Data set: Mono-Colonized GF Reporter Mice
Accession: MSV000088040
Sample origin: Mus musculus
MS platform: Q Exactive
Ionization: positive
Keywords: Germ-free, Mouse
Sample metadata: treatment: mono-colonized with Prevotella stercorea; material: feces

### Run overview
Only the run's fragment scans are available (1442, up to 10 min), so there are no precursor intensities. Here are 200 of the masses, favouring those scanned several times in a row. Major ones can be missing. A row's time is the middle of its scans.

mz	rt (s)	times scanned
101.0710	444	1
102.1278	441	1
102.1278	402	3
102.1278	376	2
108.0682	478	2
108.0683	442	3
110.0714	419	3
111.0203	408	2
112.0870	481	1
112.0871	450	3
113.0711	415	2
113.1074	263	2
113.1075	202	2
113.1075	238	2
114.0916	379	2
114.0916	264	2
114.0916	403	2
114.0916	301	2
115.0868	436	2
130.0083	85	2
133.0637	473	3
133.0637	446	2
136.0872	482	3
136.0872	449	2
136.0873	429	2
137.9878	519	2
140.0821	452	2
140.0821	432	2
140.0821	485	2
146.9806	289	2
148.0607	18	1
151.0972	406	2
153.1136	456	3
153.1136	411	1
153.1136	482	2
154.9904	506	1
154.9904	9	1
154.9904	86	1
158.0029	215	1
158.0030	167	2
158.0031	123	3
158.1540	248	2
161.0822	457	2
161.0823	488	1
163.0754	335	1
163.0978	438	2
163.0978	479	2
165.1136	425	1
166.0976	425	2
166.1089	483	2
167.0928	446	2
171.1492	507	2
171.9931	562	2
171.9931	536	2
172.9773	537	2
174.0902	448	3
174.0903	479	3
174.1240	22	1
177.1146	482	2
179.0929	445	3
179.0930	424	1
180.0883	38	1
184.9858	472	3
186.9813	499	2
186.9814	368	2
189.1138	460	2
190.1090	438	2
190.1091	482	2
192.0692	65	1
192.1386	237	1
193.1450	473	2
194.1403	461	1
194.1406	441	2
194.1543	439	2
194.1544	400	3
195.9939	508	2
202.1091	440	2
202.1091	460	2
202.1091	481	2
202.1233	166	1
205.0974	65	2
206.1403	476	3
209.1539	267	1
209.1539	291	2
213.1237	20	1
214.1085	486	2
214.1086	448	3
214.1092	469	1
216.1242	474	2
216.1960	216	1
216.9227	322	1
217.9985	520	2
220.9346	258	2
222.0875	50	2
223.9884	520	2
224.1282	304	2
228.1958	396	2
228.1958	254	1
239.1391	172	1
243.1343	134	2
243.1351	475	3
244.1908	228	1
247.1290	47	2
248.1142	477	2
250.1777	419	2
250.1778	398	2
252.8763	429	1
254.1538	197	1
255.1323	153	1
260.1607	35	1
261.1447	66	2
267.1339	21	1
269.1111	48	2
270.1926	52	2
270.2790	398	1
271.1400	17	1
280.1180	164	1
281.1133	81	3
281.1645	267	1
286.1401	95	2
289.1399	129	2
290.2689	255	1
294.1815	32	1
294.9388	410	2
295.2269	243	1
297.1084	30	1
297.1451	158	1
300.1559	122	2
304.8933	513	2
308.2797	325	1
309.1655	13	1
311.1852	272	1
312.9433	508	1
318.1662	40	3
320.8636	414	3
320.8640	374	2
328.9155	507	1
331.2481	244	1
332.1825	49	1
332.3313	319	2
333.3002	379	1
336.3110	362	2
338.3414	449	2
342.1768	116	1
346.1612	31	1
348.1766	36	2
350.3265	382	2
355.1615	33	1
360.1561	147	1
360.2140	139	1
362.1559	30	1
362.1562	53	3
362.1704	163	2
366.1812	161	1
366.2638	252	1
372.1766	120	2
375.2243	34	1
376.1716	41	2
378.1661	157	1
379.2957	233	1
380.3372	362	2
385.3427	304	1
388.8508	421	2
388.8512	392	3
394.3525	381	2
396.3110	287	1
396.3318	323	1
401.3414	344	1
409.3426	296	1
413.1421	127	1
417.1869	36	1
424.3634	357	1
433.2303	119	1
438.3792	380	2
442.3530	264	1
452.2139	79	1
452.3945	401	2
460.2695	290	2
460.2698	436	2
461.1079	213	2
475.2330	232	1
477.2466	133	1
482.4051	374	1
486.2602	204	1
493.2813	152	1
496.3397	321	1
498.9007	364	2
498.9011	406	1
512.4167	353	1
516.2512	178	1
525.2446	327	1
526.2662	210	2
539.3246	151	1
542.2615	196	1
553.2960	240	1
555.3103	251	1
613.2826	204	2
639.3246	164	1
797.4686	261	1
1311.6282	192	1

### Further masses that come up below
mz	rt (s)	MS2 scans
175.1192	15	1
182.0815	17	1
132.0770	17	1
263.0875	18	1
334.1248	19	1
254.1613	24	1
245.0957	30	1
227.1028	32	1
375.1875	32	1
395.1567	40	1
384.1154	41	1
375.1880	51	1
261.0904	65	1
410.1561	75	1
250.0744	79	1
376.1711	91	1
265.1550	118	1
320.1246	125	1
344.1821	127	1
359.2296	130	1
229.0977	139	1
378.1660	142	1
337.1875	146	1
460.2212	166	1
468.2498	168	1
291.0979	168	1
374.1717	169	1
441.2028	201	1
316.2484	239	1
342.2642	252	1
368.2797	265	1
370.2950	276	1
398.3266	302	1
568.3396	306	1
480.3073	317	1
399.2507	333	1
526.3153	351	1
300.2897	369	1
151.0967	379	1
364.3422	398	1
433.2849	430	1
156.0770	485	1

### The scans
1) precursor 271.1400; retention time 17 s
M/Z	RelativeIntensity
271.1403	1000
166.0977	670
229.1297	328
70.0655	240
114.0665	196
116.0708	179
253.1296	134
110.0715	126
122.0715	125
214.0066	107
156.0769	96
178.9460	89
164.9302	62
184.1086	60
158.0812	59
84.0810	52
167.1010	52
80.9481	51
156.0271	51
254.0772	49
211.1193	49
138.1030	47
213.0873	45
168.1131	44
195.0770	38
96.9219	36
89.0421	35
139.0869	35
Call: Tentatively CC(=O)NC(CCCNc1nc(O)c(C)[nH]1)C(=O)O (C11H18N4O4, [M+H]+). (p = 0.57). Likely class: Carboxylic acids and derivatives.
Possible structures for C11H18N4O4 [M+H]+ (probability):
CC(=O)NC(CCCNc1nc(O)c(C)[nH]1)C(=O)O, p=0.57
other, p=0.43
Assigned peaks:
m/z 70.0655 C4H8N+
m/z 84.0810 C5H10N+
m/z 110.0715 C5H8N3+
m/z 114.0665 C4H8N3O+
m/z 116.0708 C5H10NO2+
m/z 122.0715 C6H8N3+
m/z 138.1030 C7H12N3+
m/z 139.0869 C7H11N2O+
m/z 156.0769 C6H10N3O2+
m/z 158.0812 C7H12NO3+
m/z 166.0977 C8H12N3O+
m/z 168.1131 C8H14N3O+
m/z 184.1086 C8H14N3O2+ loss of C3H5NO2
m/z 195.0770 C9H11N2O3+ loss of C2H8N2O
m/z 211.1193 C9H15N4O2+ loss of C2H4O2
m/z 213.0873 C9H13N2O4+ loss of C2H6N2
m/z 229.1297 C9H17N4O3+ loss of C2H2O
m/z 253.1296 C11H17N4O3+ loss of H2O
m/z 271.1403 C11H19N4O4+ (precursor)

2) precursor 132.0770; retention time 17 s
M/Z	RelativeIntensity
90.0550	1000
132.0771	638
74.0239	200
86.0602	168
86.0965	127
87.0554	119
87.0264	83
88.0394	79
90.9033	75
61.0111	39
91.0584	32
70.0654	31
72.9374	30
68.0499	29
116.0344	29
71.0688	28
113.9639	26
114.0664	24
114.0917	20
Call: Likely Creatine, CN(CC(=O)O)C(=N)N (C4H9N3O2, [M+H]+). (p = 0.86).
Possible structures for C4H9N3O2 [M+H]+ (probability):
Creatine, CN(CC(=O)O)C(=N)N, p=0.86
other, p=0.14
Assigned peaks:
m/z 74.0239 C2H4NO2+ loss of C2H6N2
m/z 87.0554 C3H7N2O+ loss of CH3NO
m/z 88.0394 C3H6NO2+ loss of CH4N2
m/z 90.0550 C3H8NO2+ loss of CH2N2
m/z 132.0771 C4H10N3O2+ (precursor)

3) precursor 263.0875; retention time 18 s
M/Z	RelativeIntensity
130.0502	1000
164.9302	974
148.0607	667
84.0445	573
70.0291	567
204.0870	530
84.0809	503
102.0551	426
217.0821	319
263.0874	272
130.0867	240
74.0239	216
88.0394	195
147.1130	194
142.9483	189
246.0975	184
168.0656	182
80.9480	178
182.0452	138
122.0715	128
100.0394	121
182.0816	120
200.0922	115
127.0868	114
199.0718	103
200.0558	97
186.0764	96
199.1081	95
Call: [M+H]+ of C9H14N2O7; a weak lead is Asp-Glu, NC(CC(=O)O)C(=O)NC(CCC(=O)O)C(=O)O or something close to it. (p = 0.66).
Assigned peaks:
m/z 70.0291 C3H4NO+
m/z 74.0239 C2H4NO2+
m/z 84.0445 C4H6NO+
m/z 84.0809 C5H10N+
m/z 88.0394 C3H6NO2+
m/z 100.0394 C4H6NO2+
m/z 102.0551 C4H8NO2+
m/z 127.0868 C6H11N2O+
m/z 130.0502 C5H8NO3+
m/z 130.0867 C6H12NO2+
m/z 147.1130 C6H15N2O2+
m/z 148.0607 C5H10NO4+
m/z 168.0656 C8H10NO3+ loss of CH5NO4
m/z 182.0452 C8H8NO4+
m/z 186.0764 C8H12NO4+ loss of CH3NO3
m/z 199.0718 C8H11N2O4+ loss of CH2O2 + H2O
m/z 200.0558 C8H10NO5+ loss of CH5NO2
m/z 204.0870 C8H14NO5+ loss of CHNO2
m/z 217.0821 C8H13N2O5+ loss of CH2O2
m/z 263.0874 C9H15N2O7+ (precursor)

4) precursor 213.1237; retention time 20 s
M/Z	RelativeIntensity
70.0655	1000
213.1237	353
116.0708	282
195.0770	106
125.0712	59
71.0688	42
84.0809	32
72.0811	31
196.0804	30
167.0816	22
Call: Likely Pro-Pro, O=C(O)C1CCCN1C(=O)C1CCCN1 or a close isomer (C10H16N2O3, [M+H]+). (p = 0.72). Likely class: Carboxylic acids and derivatives.
Assigned peaks:
m/z 70.0655 C4H8N+
m/z 116.0708 C5H10NO2+ loss of C5H7NO
m/z 125.0712 C6H9N2O+ loss of C4H8O2
m/z 213.1237 C10H17N2O3+ (precursor)

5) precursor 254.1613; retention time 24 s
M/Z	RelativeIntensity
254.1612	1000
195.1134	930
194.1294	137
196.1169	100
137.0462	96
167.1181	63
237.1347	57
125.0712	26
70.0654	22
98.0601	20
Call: [M+H]+ of C11H19N5O2; a weak lead is Verpacamide A, NC(N)=NCCCC1NC(=O)C2CCCN2C1=O or something close to it. (p = 0.59).
Assigned peaks:
m/z 137.0462 C5H5N4O+
m/z 167.1181 C9H15N2O+ loss of C2H5N3O
m/z 194.1294 C10H16N3O+ loss of CH4N2O
m/z 195.1134 C10H15N2O2+ loss of CH5N3
m/z 237.1347 C11H17N4O2+ loss of NH3
m/z 254.1612 C11H20N5O2+ (precursor)

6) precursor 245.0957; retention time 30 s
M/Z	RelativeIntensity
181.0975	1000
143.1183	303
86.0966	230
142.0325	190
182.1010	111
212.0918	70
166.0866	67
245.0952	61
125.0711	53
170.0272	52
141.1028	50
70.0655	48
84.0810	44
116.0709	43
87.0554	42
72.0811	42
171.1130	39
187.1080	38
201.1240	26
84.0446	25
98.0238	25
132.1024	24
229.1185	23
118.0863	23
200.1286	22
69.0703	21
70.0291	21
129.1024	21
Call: [M+H]+ of C10H16N2O3S; a weak lead is Cyclo(L-Pro-OMet), C[S+]([O-])CCC1NC(=O)C2CCCN2C1=O or something close to it. (p = 0.60).
Assigned peaks:
m/z 70.0655 C4H8N+
m/z 72.0811 C4H10N+
m/z 84.0810 C5H10N+
m/z 86.0966 C5H12N+
m/z 87.0554 C3H7N2O+
m/z 116.0709 C5H10NO2+
m/z 125.0711 C6H9N2O+
m/z 141.1028 C7H13N2O+
m/z 142.0325 C6H8NOS+
m/z 143.1183 C7H15N2O+
m/z 166.0866 C9H12NO2+ loss of CH5NOS
m/z 170.0272 C7H8NO2S+ loss of C3H9NO
m/z 181.0975 C9H13N2O2+ loss of CH4OS
m/z 245.0952 C10H17N2O3S+ (precursor)

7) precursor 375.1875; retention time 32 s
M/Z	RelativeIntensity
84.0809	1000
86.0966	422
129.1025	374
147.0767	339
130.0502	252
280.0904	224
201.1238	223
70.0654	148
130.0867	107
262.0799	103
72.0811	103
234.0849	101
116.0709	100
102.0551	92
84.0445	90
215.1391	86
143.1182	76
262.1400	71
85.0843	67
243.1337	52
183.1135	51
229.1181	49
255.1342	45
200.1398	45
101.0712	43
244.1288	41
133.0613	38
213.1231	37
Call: [M+H]+ of C15H26N4O7; a weak lead is Leu-Asp-Gln, CC(C)CC(N)C(=O)NC(CC(=O)O)C(=O)NC(CCC(N)=O)C(=O)O or something close to it. (p = 0.50).
Assigned peaks:
m/z 70.0654 C4H8N+
m/z 72.0811 C4H10N+
m/z 84.0445 C4H6NO+
m/z 84.0809 C5H10N+
m/z 86.0966 C5H12N+
m/z 101.0712 C4H9N2O+
m/z 102.0551 C4H8NO2+
m/z 116.0709 C5H10NO2+
m/z 129.1025 C6H13N2O+
m/z 130.0502 C5H8NO3+
m/z 130.0867 C6H12NO2+
m/z 143.1182 C7H15N2O+
m/z 147.0767 C5H11N2O3+
m/z 183.1135 C9H15N2O2+
m/z 200.1398 C9H18N3O2+
m/z 201.1238 C9H17N2O3+
m/z 215.1391 C10H19N2O3+
m/z 229.1181 C10H17N2O4+
m/z 243.1337 C11H19N2O4+
m/z 244.1288 C10H18N3O4+
m/z 255.1342 C12H19N2O4+
m/z 262.0799 C9H14N2O7+•
m/z 262.1400 C10H20N3O5+

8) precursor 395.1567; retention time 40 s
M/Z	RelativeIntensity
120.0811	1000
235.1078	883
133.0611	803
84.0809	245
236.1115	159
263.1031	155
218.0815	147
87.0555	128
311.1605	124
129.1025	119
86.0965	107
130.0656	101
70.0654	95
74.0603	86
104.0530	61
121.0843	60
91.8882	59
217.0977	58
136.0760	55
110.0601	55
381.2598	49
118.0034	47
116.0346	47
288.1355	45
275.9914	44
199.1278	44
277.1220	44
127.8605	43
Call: [M+H]+ of C17H22N4O7; a weak lead is Asp-Phe-Asn, NC(=O)CC(NC(=O)C(Cc1ccccc1)NC(=O)C(N)CC(=O)O)C(=O)O or something close to it. (p = 0.52). Likely class: Polypeptides.
Assigned peaks:
m/z 70.0654 C4H8N+
m/z 74.0603 C3H8NO+
m/z 84.0809 C5H10N+
m/z 86.0965 C5H12N+
m/z 87.0555 C3H7N2O+
m/z 110.0601 C6H8NO+
m/z 116.0346 C4H6NO3+
m/z 120.0811 C8H10N+
m/z 129.1025 C6H13N2O+
m/z 130.0656 C9H8N+
m/z 133.0611 C4H9N2O3+
m/z 136.0760 C8H10NO+
m/z 217.0977 C12H13N2O2+
m/z 218.0815 C12H12NO3+
m/z 235.1078 C12H15N2O3+
m/z 263.1031 C13H15N2O4+
m/z 288.1355 C15H18N3O3+
m/z 311.1605 C15H23N2O5+ loss of C2N2O2

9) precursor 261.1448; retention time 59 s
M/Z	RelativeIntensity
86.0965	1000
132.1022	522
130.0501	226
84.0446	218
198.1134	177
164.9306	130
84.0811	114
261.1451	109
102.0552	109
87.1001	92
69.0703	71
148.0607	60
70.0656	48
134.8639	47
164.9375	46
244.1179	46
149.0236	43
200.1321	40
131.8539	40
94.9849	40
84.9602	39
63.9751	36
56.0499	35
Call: Tentative: gamma-Glutamylleucine (C11H20N2O5, [M+H]+), CC(C)CC(N=C(O)CCC(N)C(=O)O)C(=O)O, or a close isomer.
Assigned peaks:
m/z 56.0499 C3H6N+
m/z 84.0446 C4H6NO+
m/z 86.0965 C5H12N+
m/z 102.0552 C4H8NO2+
m/z 130.0501 C5H8NO3+
m/z 132.1022 C6H14NO2+
m/z 198.1134 C10H16NO3+ loss of CH5NO2
m/z 244.1179 C11H18NO5+ loss of NH3
m/z 261.1451 C11H21N2O5+ (precursor)

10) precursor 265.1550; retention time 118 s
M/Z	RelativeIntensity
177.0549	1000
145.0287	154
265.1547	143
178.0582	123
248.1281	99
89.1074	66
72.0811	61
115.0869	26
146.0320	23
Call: Neutral formula C14H20N2O3 ([M+H]+); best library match Feruloylputrescine, SMILES COc1cc(C=CC(=O)NCCCCN)ccc1O. Isomers are not excluded. Class: Phenylpropanoids and polyketides / Cinnamic acids and derivatives.
Assigned peaks:
m/z 72.0811 C4H10N+
m/z 89.1074 C4H13N2+
m/z 115.0869 C5H11N2O+
m/z 145.0287 C9H5O2+
m/z 177.0549 C10H9O3+ feruloyl acylium
m/z 248.1281 C14H18NO3+ loss of NH3
m/z 265.1547 C14H21N2O3+ (precursor)

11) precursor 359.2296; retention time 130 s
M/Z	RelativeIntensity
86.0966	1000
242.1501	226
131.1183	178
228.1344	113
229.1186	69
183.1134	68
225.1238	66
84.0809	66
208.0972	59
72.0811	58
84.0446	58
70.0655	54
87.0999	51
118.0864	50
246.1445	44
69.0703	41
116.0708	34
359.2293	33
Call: [M+H]+ of C16H30N4O5; a weak lead is Ile-Gln-Val, CCC(C)C(N)C(=O)NC(CCC(N)=O)C(=O)NC(C(=O)O)C(C)C or something close to it. (p = 0.52).
Possible structures for C16H30N4O5 [M+H]+ (probability):
Ile-Gln-Val, CCC(C)C(N)C(=O)NC(CCC(N)=O)C(=O)NC(C(=O)O)C(C)C, p=0.38
Leu-Gln-Val, CC(C)CC(N)C(=O)NC(CCC(N)=O)C(=O)NC(C(=O)O)C(C)C, p=0.11
other, p=0.51
Assigned peaks:
m/z 69.0703 C5H9+
m/z 70.0655 C4H8N+
m/z 72.0811 C4H10N+
m/z 84.0446 C4H6NO+
m/z 84.0809 C5H10N+
m/z 86.0966 C5H12N+
m/z 118.0864 C5H12NO2+
m/z 131.1183 C6H15N2O+
m/z 183.1134 C9H15N2O2+
m/z 225.1238 C11H17N2O3+
m/z 228.1344 C10H18N3O3+
m/z 229.1186 C10H17N2O4+
m/z 242.1501 C11H20N3O3+
m/z 246.1445 C10H20N3O4+
m/z 359.2293 C16H31N4O5+ (precursor)

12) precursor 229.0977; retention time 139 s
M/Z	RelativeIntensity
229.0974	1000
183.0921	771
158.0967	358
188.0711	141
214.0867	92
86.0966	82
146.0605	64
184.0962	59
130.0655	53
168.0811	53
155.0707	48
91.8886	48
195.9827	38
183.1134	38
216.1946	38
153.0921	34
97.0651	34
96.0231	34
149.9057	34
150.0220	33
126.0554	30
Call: Tentatively CC1=NC(C(=O)O)Cc2c1[nH]c1ccccc21 (C13H12N2O2, [M+H]+). (p = 0.54).
Possible structures for C13H12N2O2 [M+H]+ (probability):
CC1=NC(C(=O)O)Cc2c1[nH]c1ccccc21, p=0.54
other, p=0.46
Assigned peaks:
m/z 97.0651 C6H9O+
m/z 130.0655 C9H8N+ loss of C4H5NO2
m/z 146.0605 C9H8NO+ loss of C4H5NO
m/z 158.0967 C11H12N+ loss of C2HNO2
m/z 168.0811 C12H10N+ loss of CH3NO2
m/z 183.0921 C12H11N2+ loss of CH2O2
m/z 188.0711 C11H10NO2+ loss of C2H3N
m/z 229.0974 C13H13N2O2+ (precursor)

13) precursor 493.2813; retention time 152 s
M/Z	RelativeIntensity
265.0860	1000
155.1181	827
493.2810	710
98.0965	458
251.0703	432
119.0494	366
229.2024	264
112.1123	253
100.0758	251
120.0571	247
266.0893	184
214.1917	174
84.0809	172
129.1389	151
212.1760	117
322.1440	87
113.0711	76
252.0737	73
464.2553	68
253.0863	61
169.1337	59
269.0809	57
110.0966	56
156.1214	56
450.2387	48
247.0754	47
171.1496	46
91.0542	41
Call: [M+H]+ of C28H36N4O4; a weak lead is O=C1C2c3cc(ccc3OC2c2ccc(O)cc2)C2CC(O)=NCCCN1CCCCNCCCN2 or something close to it. (p = 0.51).
Possible structures for C28H36N4O4 [M+H]+ (probability):
O=C1C2c3cc(ccc3OC2c2ccc(O)cc2)C2CC(O)=NCCCN1CCCCNCCCN2, p=0.35
O=C1CC2NCCCNCCCCN(CCCN1)C(=O)C=Cc1ccc(O)c(c1)Oc1ccc2cc1, p=0.12
O=C1CC2NCCCNCCCCN(CCCN1)C(=O)C1c3c(cccc32)OC1c1ccc(O)cc1, p=0.11
O=C1CC2NCCCCNCCCN(CCCN1)C(=O)C1c3cc2ccc3OC1c1ccc(O)cc1, p=0.06
other, p=0.36
Assigned peaks:
m/z 84.0809 C5H10N+
m/z 91.0542 C7H7+
m/z 98.0965 C6H12N+
m/z 100.0758 C5H10NO+
m/z 110.0966 C7H12N+
m/z 112.1123 C7H14N+
m/z 113.0711 C5H9N2O+
m/z 119.0494 C8H7O+
m/z 120.0571 C8H8O+•
m/z 129.1389 C7H17N2+
m/z 155.1181 C8H15N2O+
m/z 169.1337 C9H17N2O+
m/z 171.1496 C9H19N2O+
m/z 212.1760 C11H22N3O+
m/z 214.1917 C11H24N3O+
m/z 229.2024 C11H25N4O+
m/z 247.0754 C17H11O2+
m/z 251.0703 C16H11O3+
m/z 253.0863 C16H13O3+
m/z 265.0860 C17H13O3+
m/z 269.0809 C16H13O4+
m/z 322.1440 C20H20NO3+
m/z 450.2387 C26H32N3O4+ loss of C2H5N
m/z 464.2553 C27H34N3O4+ loss of CH3N
m/z 493.2810 C28H37N4O4+ (precursor)

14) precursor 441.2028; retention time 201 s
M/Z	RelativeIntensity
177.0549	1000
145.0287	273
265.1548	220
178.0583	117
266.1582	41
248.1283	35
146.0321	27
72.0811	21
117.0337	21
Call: Putatively Diferuloyl putrescine (C24H28N2O6, [M+H]+): c1(O)ccc(C=CC(=O)NCCCCNC(=O)C=Cc2ccc(O)c(OC)c2)cc1OC. Belongs to Benzenoids / Phenols.
Assigned peaks:
m/z 117.0337 C8H5O+
m/z 145.0287 C9H5O2+
m/z 177.0549 C10H9O3+ feruloyl acylium
m/z 248.1283 C14H18NO3+
m/z 265.1548 C14H21N2O3+

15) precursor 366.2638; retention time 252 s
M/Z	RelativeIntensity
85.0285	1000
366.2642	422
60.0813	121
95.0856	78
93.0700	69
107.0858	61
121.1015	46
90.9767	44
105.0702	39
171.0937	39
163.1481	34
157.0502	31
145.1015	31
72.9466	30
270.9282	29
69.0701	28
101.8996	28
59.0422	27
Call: A weak lead: CAR 14:3, C21H35NO4, [M+H]+. (p = 0.66).
Assigned peaks:
m/z 60.0813 C3H10N+
m/z 85.0285 C4H5O2+
m/z 93.0700 C7H9+
m/z 95.0856 C7H11+
m/z 107.0858 C8H11+
m/z 121.1015 C9H13+
m/z 366.2642 C21H36NO4+ (precursor)

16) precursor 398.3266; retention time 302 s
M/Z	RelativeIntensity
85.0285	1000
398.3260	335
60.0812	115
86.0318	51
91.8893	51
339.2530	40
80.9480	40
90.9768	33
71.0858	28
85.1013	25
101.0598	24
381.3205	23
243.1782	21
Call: acylcarnitine; CAR 16:1; C23H43NO4; [M+H]+.
Assigned peaks:
m/z 60.0812 C3H10N+
m/z 85.0285 C4H5O2+
m/z 398.3260 C23H44NO4+ (precursor)

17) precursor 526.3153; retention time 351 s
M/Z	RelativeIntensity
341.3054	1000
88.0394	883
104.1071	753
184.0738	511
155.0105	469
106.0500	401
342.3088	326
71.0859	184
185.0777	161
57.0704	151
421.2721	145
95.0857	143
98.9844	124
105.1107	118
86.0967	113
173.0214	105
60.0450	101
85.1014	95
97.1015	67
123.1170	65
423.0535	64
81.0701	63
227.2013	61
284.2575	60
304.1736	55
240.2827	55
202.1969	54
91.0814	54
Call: A weak lead: LPS 18:0, C24H48NO9P, [M+H]+. (p = 0.91).
Assigned peaks:
m/z 57.0704 C4H9+
m/z 60.0450 C2H6NO+
m/z 71.0859 C5H11+
m/z 81.0701 C6H9+
m/z 85.1014 C6H13+
m/z 86.0967 C5H12N+
m/z 88.0394 C3H6NO2+
m/z 95.0857 C7H11+
m/z 97.1015 C7H13+
m/z 98.9844 H4O4P+
m/z 104.1071 C5H14NO+
m/z 106.0500 C3H8NO3+
m/z 123.1170 C9H15+
m/z 155.0105 C3H8O5P+
m/z 173.0214 C3H10O6P+
m/z 184.0738 C5H15NO4P+
m/z 227.2013 C14H27O2+
m/z 341.3054 C21H41O3+
m/z 421.2721 C21H42O6P+

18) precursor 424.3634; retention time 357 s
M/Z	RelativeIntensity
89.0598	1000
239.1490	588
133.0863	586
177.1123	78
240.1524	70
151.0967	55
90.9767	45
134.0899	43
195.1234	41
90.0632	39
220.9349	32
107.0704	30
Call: Likely Laureth-5, CCCCCCCCCCCCOCCOCCOCCOCCOCCO or a close isomer (C22H46O6, [M+NH4]+). (p = 0.78).
Possible structures for C22H46O6 [M+NH4]+ (probability):
Laureth-5, CCCCCCCCCCCCOCCOCCOCCOCCOCCO, p=0.49
CCCCCCCCCCC(C)OCCOCCOCCOCCOCCO, p=0.17
CCCCCCCCCC(CC)OCCOCCOCCOCCOCCO, p=0.09
CCCCCCCC(CCCC)OCCOCCOCCOCCOCCO, p=0.04
other, p=0.21
Assigned peaks:
m/z 151.0967 C6H15O4+
m/z 195.1234 C8H19O5+
m/z 239.1490 C10H23O6+

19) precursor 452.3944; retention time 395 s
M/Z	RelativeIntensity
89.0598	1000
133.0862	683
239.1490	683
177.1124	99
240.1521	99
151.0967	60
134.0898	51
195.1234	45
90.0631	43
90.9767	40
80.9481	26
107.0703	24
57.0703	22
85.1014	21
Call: Likely CCCCCCCCCCCCCCOCCOCCOCCOCCOCCO or a close isomer (C24H50O6, [M+NH4]+). (p = 0.74). Likely class: Organooxygen compounds.
Assigned peaks:
m/z 151.0967 C6H15O4+
m/z 195.1234 C8H19O5+
m/z 239.1490 C10H23O6+

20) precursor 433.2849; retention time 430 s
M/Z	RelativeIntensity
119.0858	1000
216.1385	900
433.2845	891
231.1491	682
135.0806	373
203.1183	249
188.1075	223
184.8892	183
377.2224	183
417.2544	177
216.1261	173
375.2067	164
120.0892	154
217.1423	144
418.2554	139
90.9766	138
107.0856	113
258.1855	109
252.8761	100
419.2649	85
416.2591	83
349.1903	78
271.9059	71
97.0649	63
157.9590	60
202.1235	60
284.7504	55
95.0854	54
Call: Likely CCOc1ccc2c(c1)C(C)=CC(C)(C)N2c1cc(OCC)cc2c1NC(C)(C)C=C2C (C28H36N2O2, [M+H]+). (p = 0.74).
Possible structures for C28H36N2O2 [M+H]+ (probability):
CCOc1ccc2c(c1)C(C)=CC(C)(C)N2c1cc(OCC)cc2c1NC(C)(C)C=C2C, p=0.74
other, p=0.26
Assigned peaks:
m/z 95.0854 C7H11+
m/z 97.0649 C6H9O+
m/z 107.0856 C8H11+
m/z 119.0858 C9H11+
m/z 135.0806 C9H11O+
m/z 188.1075 C12H14NO+
m/z 202.1235 C13H16NO+
m/z 203.1183 C12H15N2O+
m/z 216.1261 C13H16N2O+•
m/z 216.1385 C14H18NO+
m/z 231.1491 C14H19N2O+
m/z 258.1855 C17H24NO+
m/z 349.1903 C22H25N2O2+ loss of C6H12
m/z 375.2067 C24H27N2O2+ loss of C4H10
m/z 377.2224 C24H29N2O2+ loss of C4H8
m/z 416.2591 C28H34NO2+ loss of NH3
m/z 417.2544 C27H33N2O2+ loss of CH4
m/z 433.2845 C28H37N2O2+ (precursor)

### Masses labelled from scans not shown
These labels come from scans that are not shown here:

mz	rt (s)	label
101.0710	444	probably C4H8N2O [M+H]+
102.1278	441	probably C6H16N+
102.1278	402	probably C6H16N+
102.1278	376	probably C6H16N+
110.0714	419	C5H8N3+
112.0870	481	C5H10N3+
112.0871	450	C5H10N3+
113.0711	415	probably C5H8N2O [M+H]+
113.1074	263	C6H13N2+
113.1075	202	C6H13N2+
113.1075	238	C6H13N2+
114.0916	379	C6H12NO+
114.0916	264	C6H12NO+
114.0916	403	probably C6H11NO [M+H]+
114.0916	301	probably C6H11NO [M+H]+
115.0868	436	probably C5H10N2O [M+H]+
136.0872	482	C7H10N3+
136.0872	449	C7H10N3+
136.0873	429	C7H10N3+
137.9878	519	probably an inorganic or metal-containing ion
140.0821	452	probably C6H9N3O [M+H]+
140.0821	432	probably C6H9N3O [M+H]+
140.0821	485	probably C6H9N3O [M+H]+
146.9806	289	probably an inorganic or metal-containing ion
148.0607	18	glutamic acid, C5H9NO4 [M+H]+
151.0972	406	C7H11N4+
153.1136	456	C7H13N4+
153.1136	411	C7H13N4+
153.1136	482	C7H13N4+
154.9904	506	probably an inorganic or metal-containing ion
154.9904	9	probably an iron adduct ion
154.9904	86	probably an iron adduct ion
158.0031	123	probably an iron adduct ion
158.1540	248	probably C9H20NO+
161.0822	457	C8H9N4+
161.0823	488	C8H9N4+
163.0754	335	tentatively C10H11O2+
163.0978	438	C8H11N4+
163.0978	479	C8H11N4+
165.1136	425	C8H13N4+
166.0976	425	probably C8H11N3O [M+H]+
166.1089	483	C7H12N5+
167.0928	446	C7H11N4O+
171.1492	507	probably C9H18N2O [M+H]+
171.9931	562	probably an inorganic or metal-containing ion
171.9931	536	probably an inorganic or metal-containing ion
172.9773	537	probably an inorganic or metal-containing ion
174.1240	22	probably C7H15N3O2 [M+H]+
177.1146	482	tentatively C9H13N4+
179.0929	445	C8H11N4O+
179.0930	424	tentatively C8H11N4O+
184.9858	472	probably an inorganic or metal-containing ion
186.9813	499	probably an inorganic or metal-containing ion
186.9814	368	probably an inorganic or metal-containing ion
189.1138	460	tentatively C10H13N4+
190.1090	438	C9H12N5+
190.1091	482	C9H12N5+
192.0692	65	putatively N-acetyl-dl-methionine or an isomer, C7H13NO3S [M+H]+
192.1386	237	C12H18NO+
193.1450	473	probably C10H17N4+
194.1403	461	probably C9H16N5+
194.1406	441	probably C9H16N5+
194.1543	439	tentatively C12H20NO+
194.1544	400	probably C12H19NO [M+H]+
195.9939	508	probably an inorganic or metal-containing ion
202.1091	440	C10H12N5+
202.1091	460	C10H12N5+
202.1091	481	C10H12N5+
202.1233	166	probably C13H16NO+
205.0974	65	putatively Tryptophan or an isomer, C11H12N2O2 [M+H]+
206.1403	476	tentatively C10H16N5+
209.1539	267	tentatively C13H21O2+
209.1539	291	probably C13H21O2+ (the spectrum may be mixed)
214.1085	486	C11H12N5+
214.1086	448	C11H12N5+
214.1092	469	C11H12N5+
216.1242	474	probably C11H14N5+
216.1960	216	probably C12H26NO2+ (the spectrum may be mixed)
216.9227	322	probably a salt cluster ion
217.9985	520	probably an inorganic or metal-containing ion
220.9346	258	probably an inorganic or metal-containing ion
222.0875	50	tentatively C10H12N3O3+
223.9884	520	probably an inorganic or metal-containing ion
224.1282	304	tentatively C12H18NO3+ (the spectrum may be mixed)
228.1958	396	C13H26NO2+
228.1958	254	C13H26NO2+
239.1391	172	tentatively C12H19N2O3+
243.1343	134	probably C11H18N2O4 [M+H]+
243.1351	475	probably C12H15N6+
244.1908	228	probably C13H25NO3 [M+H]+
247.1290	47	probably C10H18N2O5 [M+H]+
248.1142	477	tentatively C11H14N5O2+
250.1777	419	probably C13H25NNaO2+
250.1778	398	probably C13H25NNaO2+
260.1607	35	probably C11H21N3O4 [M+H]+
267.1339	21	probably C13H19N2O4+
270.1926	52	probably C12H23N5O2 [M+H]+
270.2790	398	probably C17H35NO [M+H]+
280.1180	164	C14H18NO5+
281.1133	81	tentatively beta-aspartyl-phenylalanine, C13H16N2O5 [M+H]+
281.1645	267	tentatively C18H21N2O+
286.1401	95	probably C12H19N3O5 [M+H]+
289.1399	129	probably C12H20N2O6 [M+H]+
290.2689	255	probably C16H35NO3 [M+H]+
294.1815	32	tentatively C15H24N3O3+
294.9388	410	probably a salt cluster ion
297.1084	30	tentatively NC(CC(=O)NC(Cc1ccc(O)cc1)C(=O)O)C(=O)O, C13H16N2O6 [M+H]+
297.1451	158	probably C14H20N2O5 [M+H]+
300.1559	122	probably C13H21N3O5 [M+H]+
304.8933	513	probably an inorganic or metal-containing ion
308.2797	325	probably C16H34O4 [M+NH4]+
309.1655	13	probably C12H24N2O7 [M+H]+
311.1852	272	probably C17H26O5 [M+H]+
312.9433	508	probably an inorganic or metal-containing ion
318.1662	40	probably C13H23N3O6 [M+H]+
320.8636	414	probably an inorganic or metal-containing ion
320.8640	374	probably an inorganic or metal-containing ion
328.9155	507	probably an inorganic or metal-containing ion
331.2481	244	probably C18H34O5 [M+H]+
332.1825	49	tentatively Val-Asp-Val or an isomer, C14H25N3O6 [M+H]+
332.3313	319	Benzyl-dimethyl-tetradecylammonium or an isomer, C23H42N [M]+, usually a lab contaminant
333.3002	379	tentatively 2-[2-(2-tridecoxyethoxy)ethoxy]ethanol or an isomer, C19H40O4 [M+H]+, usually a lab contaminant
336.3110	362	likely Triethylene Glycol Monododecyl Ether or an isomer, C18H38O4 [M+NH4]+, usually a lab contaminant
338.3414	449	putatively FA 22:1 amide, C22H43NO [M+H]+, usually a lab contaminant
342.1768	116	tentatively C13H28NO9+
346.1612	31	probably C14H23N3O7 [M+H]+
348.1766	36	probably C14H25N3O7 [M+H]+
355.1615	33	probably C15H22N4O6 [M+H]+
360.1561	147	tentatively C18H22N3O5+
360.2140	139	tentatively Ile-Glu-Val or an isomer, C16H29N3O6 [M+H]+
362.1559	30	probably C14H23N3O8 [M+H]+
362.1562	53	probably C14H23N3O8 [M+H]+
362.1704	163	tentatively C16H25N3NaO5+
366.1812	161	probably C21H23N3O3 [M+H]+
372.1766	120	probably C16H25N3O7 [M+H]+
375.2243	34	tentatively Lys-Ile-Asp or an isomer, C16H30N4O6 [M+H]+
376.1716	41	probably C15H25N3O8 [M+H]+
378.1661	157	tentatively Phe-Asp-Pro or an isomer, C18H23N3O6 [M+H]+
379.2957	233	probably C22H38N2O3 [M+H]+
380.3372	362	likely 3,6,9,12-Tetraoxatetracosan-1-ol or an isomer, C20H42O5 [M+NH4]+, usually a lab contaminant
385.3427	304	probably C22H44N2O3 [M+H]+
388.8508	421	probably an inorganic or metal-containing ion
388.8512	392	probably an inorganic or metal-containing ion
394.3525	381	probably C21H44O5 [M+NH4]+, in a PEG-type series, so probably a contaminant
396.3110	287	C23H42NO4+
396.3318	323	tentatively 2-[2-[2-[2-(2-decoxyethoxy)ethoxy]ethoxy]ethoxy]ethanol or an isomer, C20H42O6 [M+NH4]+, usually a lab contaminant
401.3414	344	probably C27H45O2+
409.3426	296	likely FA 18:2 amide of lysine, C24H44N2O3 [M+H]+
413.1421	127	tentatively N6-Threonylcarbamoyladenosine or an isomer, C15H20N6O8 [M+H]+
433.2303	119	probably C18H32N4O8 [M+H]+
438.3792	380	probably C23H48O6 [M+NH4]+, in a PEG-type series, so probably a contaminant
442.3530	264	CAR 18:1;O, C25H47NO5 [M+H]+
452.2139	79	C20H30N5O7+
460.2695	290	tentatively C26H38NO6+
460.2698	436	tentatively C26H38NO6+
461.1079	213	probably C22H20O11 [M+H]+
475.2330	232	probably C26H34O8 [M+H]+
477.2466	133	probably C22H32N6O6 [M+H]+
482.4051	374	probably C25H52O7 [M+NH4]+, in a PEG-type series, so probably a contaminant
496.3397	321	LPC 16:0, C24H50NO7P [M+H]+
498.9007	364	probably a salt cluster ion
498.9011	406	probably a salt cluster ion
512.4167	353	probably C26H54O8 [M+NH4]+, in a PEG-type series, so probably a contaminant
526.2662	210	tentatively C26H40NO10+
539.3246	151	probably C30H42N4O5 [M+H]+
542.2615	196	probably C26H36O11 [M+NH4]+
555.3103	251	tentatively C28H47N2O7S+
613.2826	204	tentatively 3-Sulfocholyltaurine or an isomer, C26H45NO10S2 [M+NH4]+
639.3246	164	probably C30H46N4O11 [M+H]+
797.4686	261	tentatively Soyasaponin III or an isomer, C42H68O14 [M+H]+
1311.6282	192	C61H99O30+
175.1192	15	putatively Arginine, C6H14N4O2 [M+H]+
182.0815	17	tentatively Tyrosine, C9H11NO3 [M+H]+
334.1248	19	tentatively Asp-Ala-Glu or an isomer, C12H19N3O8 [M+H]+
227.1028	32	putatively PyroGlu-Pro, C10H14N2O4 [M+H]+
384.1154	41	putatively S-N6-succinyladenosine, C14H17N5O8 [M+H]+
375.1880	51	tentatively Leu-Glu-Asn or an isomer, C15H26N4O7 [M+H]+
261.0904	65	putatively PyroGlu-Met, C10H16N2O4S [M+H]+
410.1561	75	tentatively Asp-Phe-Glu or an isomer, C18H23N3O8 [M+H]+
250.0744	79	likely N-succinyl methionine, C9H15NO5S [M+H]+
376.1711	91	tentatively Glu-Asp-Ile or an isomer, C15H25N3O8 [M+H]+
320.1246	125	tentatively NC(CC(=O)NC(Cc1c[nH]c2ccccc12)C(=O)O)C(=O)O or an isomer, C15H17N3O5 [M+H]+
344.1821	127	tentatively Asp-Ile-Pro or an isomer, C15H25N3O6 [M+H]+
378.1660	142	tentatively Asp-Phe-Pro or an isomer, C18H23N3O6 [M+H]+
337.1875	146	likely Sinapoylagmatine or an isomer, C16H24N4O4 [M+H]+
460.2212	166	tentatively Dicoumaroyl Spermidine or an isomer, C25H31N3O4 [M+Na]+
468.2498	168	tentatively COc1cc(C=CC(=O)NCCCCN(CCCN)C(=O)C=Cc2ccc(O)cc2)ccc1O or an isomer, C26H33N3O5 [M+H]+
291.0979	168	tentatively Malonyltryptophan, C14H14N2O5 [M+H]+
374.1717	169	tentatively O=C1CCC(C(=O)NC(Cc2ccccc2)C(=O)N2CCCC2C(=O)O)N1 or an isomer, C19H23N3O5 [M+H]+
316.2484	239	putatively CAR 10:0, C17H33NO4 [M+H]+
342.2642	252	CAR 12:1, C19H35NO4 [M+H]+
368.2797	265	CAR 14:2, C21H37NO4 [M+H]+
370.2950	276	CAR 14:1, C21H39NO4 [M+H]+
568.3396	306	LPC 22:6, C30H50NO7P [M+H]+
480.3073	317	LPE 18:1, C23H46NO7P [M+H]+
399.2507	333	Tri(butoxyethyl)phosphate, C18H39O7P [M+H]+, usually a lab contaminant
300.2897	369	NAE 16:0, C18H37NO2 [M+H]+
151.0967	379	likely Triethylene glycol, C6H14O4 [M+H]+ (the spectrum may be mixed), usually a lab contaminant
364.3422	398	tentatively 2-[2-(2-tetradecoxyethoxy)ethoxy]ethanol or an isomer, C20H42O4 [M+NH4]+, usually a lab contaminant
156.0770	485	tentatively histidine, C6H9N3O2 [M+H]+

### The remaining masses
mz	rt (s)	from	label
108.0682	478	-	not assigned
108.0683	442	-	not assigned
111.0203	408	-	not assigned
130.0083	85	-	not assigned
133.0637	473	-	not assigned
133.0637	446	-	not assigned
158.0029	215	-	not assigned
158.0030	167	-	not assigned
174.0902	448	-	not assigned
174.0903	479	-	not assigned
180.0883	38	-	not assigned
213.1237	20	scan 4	likely Pro-Pro or an isomer, C10H16N2O3 [M+H]+
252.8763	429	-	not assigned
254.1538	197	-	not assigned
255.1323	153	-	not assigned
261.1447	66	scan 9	tentatively gamma-Glutamylleucine or an isomer, C11H20N2O5 [M+H]+
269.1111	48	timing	probably [M+Na]+ of the molecule that gives 247.1290 (C10H18N2O5)
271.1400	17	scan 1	tentatively CC(=O)NC(CCCNc1nc(O)c(C)[nH]1)C(=O)O, C11H18N4O4 [M+H]+
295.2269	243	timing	probably [M+H-2H2O]+ of the molecule that gives 331.2481 (C18H34O5)
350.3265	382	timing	probably [M+NH4]+ of the molecule that gives 333.3002 (tentatively 2-[2-(2-tridecoxyethoxy)ethoxy]ethanol or an isomer), usually a lab contaminant
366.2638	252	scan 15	tentatively CAR 14:3, C21H35NO4 [M+H]+
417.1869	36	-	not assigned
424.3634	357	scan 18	likely Laureth-5 or an isomer, C22H46O6 [M+NH4]+, usually a lab contaminant
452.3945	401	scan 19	likely CCCCCCCCCCCCCCOCCOCCOCCOCCOCCO or an isomer, C24H50O6 [M+NH4]+, usually a lab contaminant
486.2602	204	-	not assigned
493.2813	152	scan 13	tentatively O=C1C2c3cc(ccc3OC2c2ccc(O)cc2)C2CC(O)=NCCCN1CCCCNCCCN2 or an isomer, C28H36N4O4 [M+H]+
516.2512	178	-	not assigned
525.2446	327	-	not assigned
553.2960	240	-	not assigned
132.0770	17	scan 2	likely Creatine, C4H9N3O2 [M+H]+
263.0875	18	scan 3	tentatively Asp-Glu or an isomer, C9H14N2O7 [M+H]+
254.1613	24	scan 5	tentatively Verpacamide A or an isomer, C11H19N5O2 [M+H]+
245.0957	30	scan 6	tentatively Cyclo(L-Pro-OMet) or an isomer, C10H16N2O3S [M+H]+
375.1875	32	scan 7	tentatively Leu-Asp-Gln or an isomer, C15H26N4O7 [M+H]+
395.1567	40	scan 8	tentatively Asp-Phe-Asn or an isomer, C17H22N4O7 [M+H]+
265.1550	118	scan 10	putatively Feruloylputrescine, C14H20N2O3 [M+H]+
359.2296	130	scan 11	tentatively Ile-Gln-Val or an isomer, C16H30N4O5 [M+H]+
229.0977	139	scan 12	tentatively CC1=NC(C(=O)O)Cc2c1[nH]c1ccccc21, C13H12N2O2 [M+H]+
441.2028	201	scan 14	putatively Diferuloyl putrescine, C24H28N2O6 [M+H]+
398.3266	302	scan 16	CAR 16:1, C23H43NO4 [M+H]+
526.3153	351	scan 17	tentatively LPS 18:0, C24H48NO9P [M+H]+
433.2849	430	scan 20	likely CCOc1ccc2c(c1)C(C)=CC(C)(C)N2c1cc(OCC)cc2c1NC(C)(C)C=C2C, C28H36N2O2 [M+H]+, usually a lab contaminant

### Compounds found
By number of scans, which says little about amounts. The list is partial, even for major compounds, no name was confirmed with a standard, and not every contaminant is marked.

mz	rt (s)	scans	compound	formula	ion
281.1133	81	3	tentatively beta-aspartyl-phenylalanine	C13H16N2O5	[M+H]+
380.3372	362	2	likely 3,6,9,12-Tetraoxatetracosan-1-ol or an isomer, usually a lab contaminant	C20H42O5	[M+NH4]+
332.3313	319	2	Benzyl-dimethyl-tetradecylammonium or an isomer, usually a lab contaminant	C23H42N	[M]+
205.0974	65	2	putatively Tryptophan or an isomer	C11H12N2O2	[M+H]+
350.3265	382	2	tentatively 2-[2-(2-tridecoxyethoxy)ethoxy]ethanol or an isomer, usually a lab contaminant	C19H40O4	probably [M+NH4]+
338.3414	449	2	putatively FA 22:1 amide, usually a lab contaminant	C22H43NO	[M+H]+
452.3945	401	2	likely CCCCCCCCCCCCCCOCCOCCOCCOCCOCCO or an isomer, usually a lab contaminant	C24H50O6	[M+NH4]+
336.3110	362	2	likely Triethylene Glycol Monododecyl Ether or an isomer, usually a lab contaminant	C18H38O4	[M+NH4]+
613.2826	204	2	tentatively 3-Sulfocholyltaurine or an isomer	C26H45NO10S2	[M+NH4]+
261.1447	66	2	tentatively gamma-Glutamylleucine or an isomer	C11H20N2O5	[M+H]+
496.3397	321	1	LPC 16:0	C24H50NO7P	[M+H]+
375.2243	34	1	tentatively Lys-Ile-Asp or an isomer	C16H30N4O6	[M+H]+
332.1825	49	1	tentatively Val-Asp-Val or an isomer	C14H25N3O6	[M+H]+
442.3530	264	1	CAR 18:1;O	C25H47NO5	[M+H]+
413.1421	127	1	tentatively N6-Threonylcarbamoyladenosine or an isomer	C15H20N6O8	[M+H]+
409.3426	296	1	likely FA 18:2 amide of lysine	C24H44N2O3	[M+H]+
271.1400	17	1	tentatively CC(=O)NC(CCCNc1nc(O)c(C)[nH]1)C(=O)O	C11H18N4O4	[M+H]+
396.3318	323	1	tentatively 2-[2-[2-[2-(2-decoxyethoxy)ethoxy]ethoxy]ethoxy]ethanol or an isomer, usually a lab contaminant	C20H42O6	[M+NH4]+
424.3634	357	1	likely Laureth-5 or an isomer, usually a lab contaminant	C22H46O6	[M+NH4]+
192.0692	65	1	putatively N-acetyl-dl-methionine or an isomer	C7H13NO3S	[M+H]+
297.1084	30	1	tentatively NC(CC(=O)NC(Cc1ccc(O)cc1)C(=O)O)C(=O)O	C13H16N2O6	[M+H]+
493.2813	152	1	tentatively O=C1C2c3cc(ccc3OC2c2ccc(O)cc2)C2CC(O)=NCCCN1CCCCNCCCN2 or an isomer	C28H36N4O4	[M+H]+
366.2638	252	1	tentatively CAR 14:3	C21H35NO4	[M+H]+
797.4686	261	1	tentatively Soyasaponin III or an isomer	C42H68O14	[M+H]+
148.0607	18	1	glutamic acid	C5H9NO4	[M+H]+
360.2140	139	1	tentatively Ile-Glu-Val or an isomer	C16H29N3O6	[M+H]+
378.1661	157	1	tentatively Phe-Asp-Pro or an isomer	C18H23N3O6	[M+H]+
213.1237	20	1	likely Pro-Pro or an isomer	C10H16N2O3	[M+H]+
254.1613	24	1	tentatively Verpacamide A or an isomer	C11H19N5O2	[M+H]+
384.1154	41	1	putatively S-N6-succinyladenosine	C14H17N5O8	[M+H]+
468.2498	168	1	tentatively COc1cc(C=CC(=O)NCCCCN(CCCN)C(=O)C=Cc2ccc(O)cc2)ccc1O or an isomer	C26H33N3O5	[M+H]+
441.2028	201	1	putatively Diferuloyl putrescine	C24H28N2O6	[M+H]+
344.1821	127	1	tentatively Asp-Ile-Pro or an isomer	C15H25N3O6	[M+H]+
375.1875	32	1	tentatively Leu-Asp-Gln or an isomer	C15H26N4O7	[M+H]+
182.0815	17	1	tentatively Tyrosine	C9H11NO3	[M+H]+
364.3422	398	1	tentatively 2-[2-(2-tetradecoxyethoxy)ethoxy]ethanol or an isomer, usually a lab contaminant	C20H42O4	[M+NH4]+
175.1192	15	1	putatively Arginine	C6H14N4O2	[M+H]+
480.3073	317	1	LPE 18:1	C23H46NO7P	[M+H]+
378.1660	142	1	tentatively Asp-Phe-Pro or an isomer	C18H23N3O6	[M+H]+
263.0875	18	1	tentatively Asp-Glu or an isomer	C9H14N2O7	[M+H]+
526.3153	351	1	tentatively LPS 18:0	C24H48NO9P	[M+H]+
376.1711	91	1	tentatively Glu-Asp-Ile or an isomer	C15H25N3O8	[M+H]+
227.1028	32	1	putatively PyroGlu-Pro	C10H14N2O4	[M+H]+
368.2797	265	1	CAR 14:2	C21H37NO4	[M+H]+
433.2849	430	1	likely CCOc1ccc2c(c1)C(C)=CC(C)(C)N2c1cc(OCC)cc2c1NC(C)(C)C=C2C, usually a lab contaminant	C28H36N2O2	[M+H]+
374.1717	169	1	tentatively O=C1CCC(C(=O)NC(Cc2ccccc2)C(=O)N2CCCC2C(=O)O)N1 or an isomer	C19H23N3O5	[M+H]+
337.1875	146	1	likely Sinapoylagmatine or an isomer	C16H24N4O4	[M+H]+
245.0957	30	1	tentatively Cyclo(L-Pro-OMet) or an isomer	C10H16N2O3S	[M+H]+
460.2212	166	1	tentatively Dicoumaroyl Spermidine or an isomer	C25H31N3O4	[M+Na]+
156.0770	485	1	tentatively histidine	C6H9N3O2	[M+H]+
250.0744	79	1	likely N-succinyl methionine	C9H15NO5S	[M+H]+
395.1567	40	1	tentatively Asp-Phe-Asn or an isomer	C17H22N4O7	[M+H]+
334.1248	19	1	tentatively Asp-Ala-Glu or an isomer	C12H19N3O8	[M+H]+
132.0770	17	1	likely Creatine	C4H9N3O2	[M+H]+
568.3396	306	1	LPC 22:6	C30H50NO7P	[M+H]+
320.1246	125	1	tentatively NC(CC(=O)NC(Cc1c[nH]c2ccccc12)C(=O)O)C(=O)O or an isomer	C15H17N3O5	[M+H]+
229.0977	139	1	tentatively CC1=NC(C(=O)O)Cc2c1[nH]c1ccccc21	C13H12N2O2	[M+H]+
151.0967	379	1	likely Triethylene glycol (the spectrum may be mixed), usually a lab contaminant	C6H14O4	[M+H]+
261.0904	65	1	putatively PyroGlu-Met	C10H16N2O4S	[M+H]+
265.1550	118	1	putatively Feruloylputrescine	C14H20N2O3	[M+H]+
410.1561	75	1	tentatively Asp-Phe-Glu or an isomer	C18H23N3O8	[M+H]+
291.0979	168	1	tentatively Malonyltryptophan	C14H14N2O5	[M+H]+
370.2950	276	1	CAR 14:1	C21H39NO4	[M+H]+
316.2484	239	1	putatively CAR 10:0	C17H33NO4	[M+H]+
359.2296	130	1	tentatively Ile-Gln-Val or an isomer	C16H30N4O5	[M+H]+
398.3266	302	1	CAR 16:1	C23H43NO4	[M+H]+
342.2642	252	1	CAR 12:1	C19H35NO4	[M+H]+
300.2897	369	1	NAE 16:0	C18H37NO2	[M+H]+
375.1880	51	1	tentatively Leu-Glu-Asn or an isomer	C15H26N4O7	[M+H]+
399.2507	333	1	Tri(butoxyethyl)phosphate, usually a lab contaminant	C18H39O7P	[M+H]+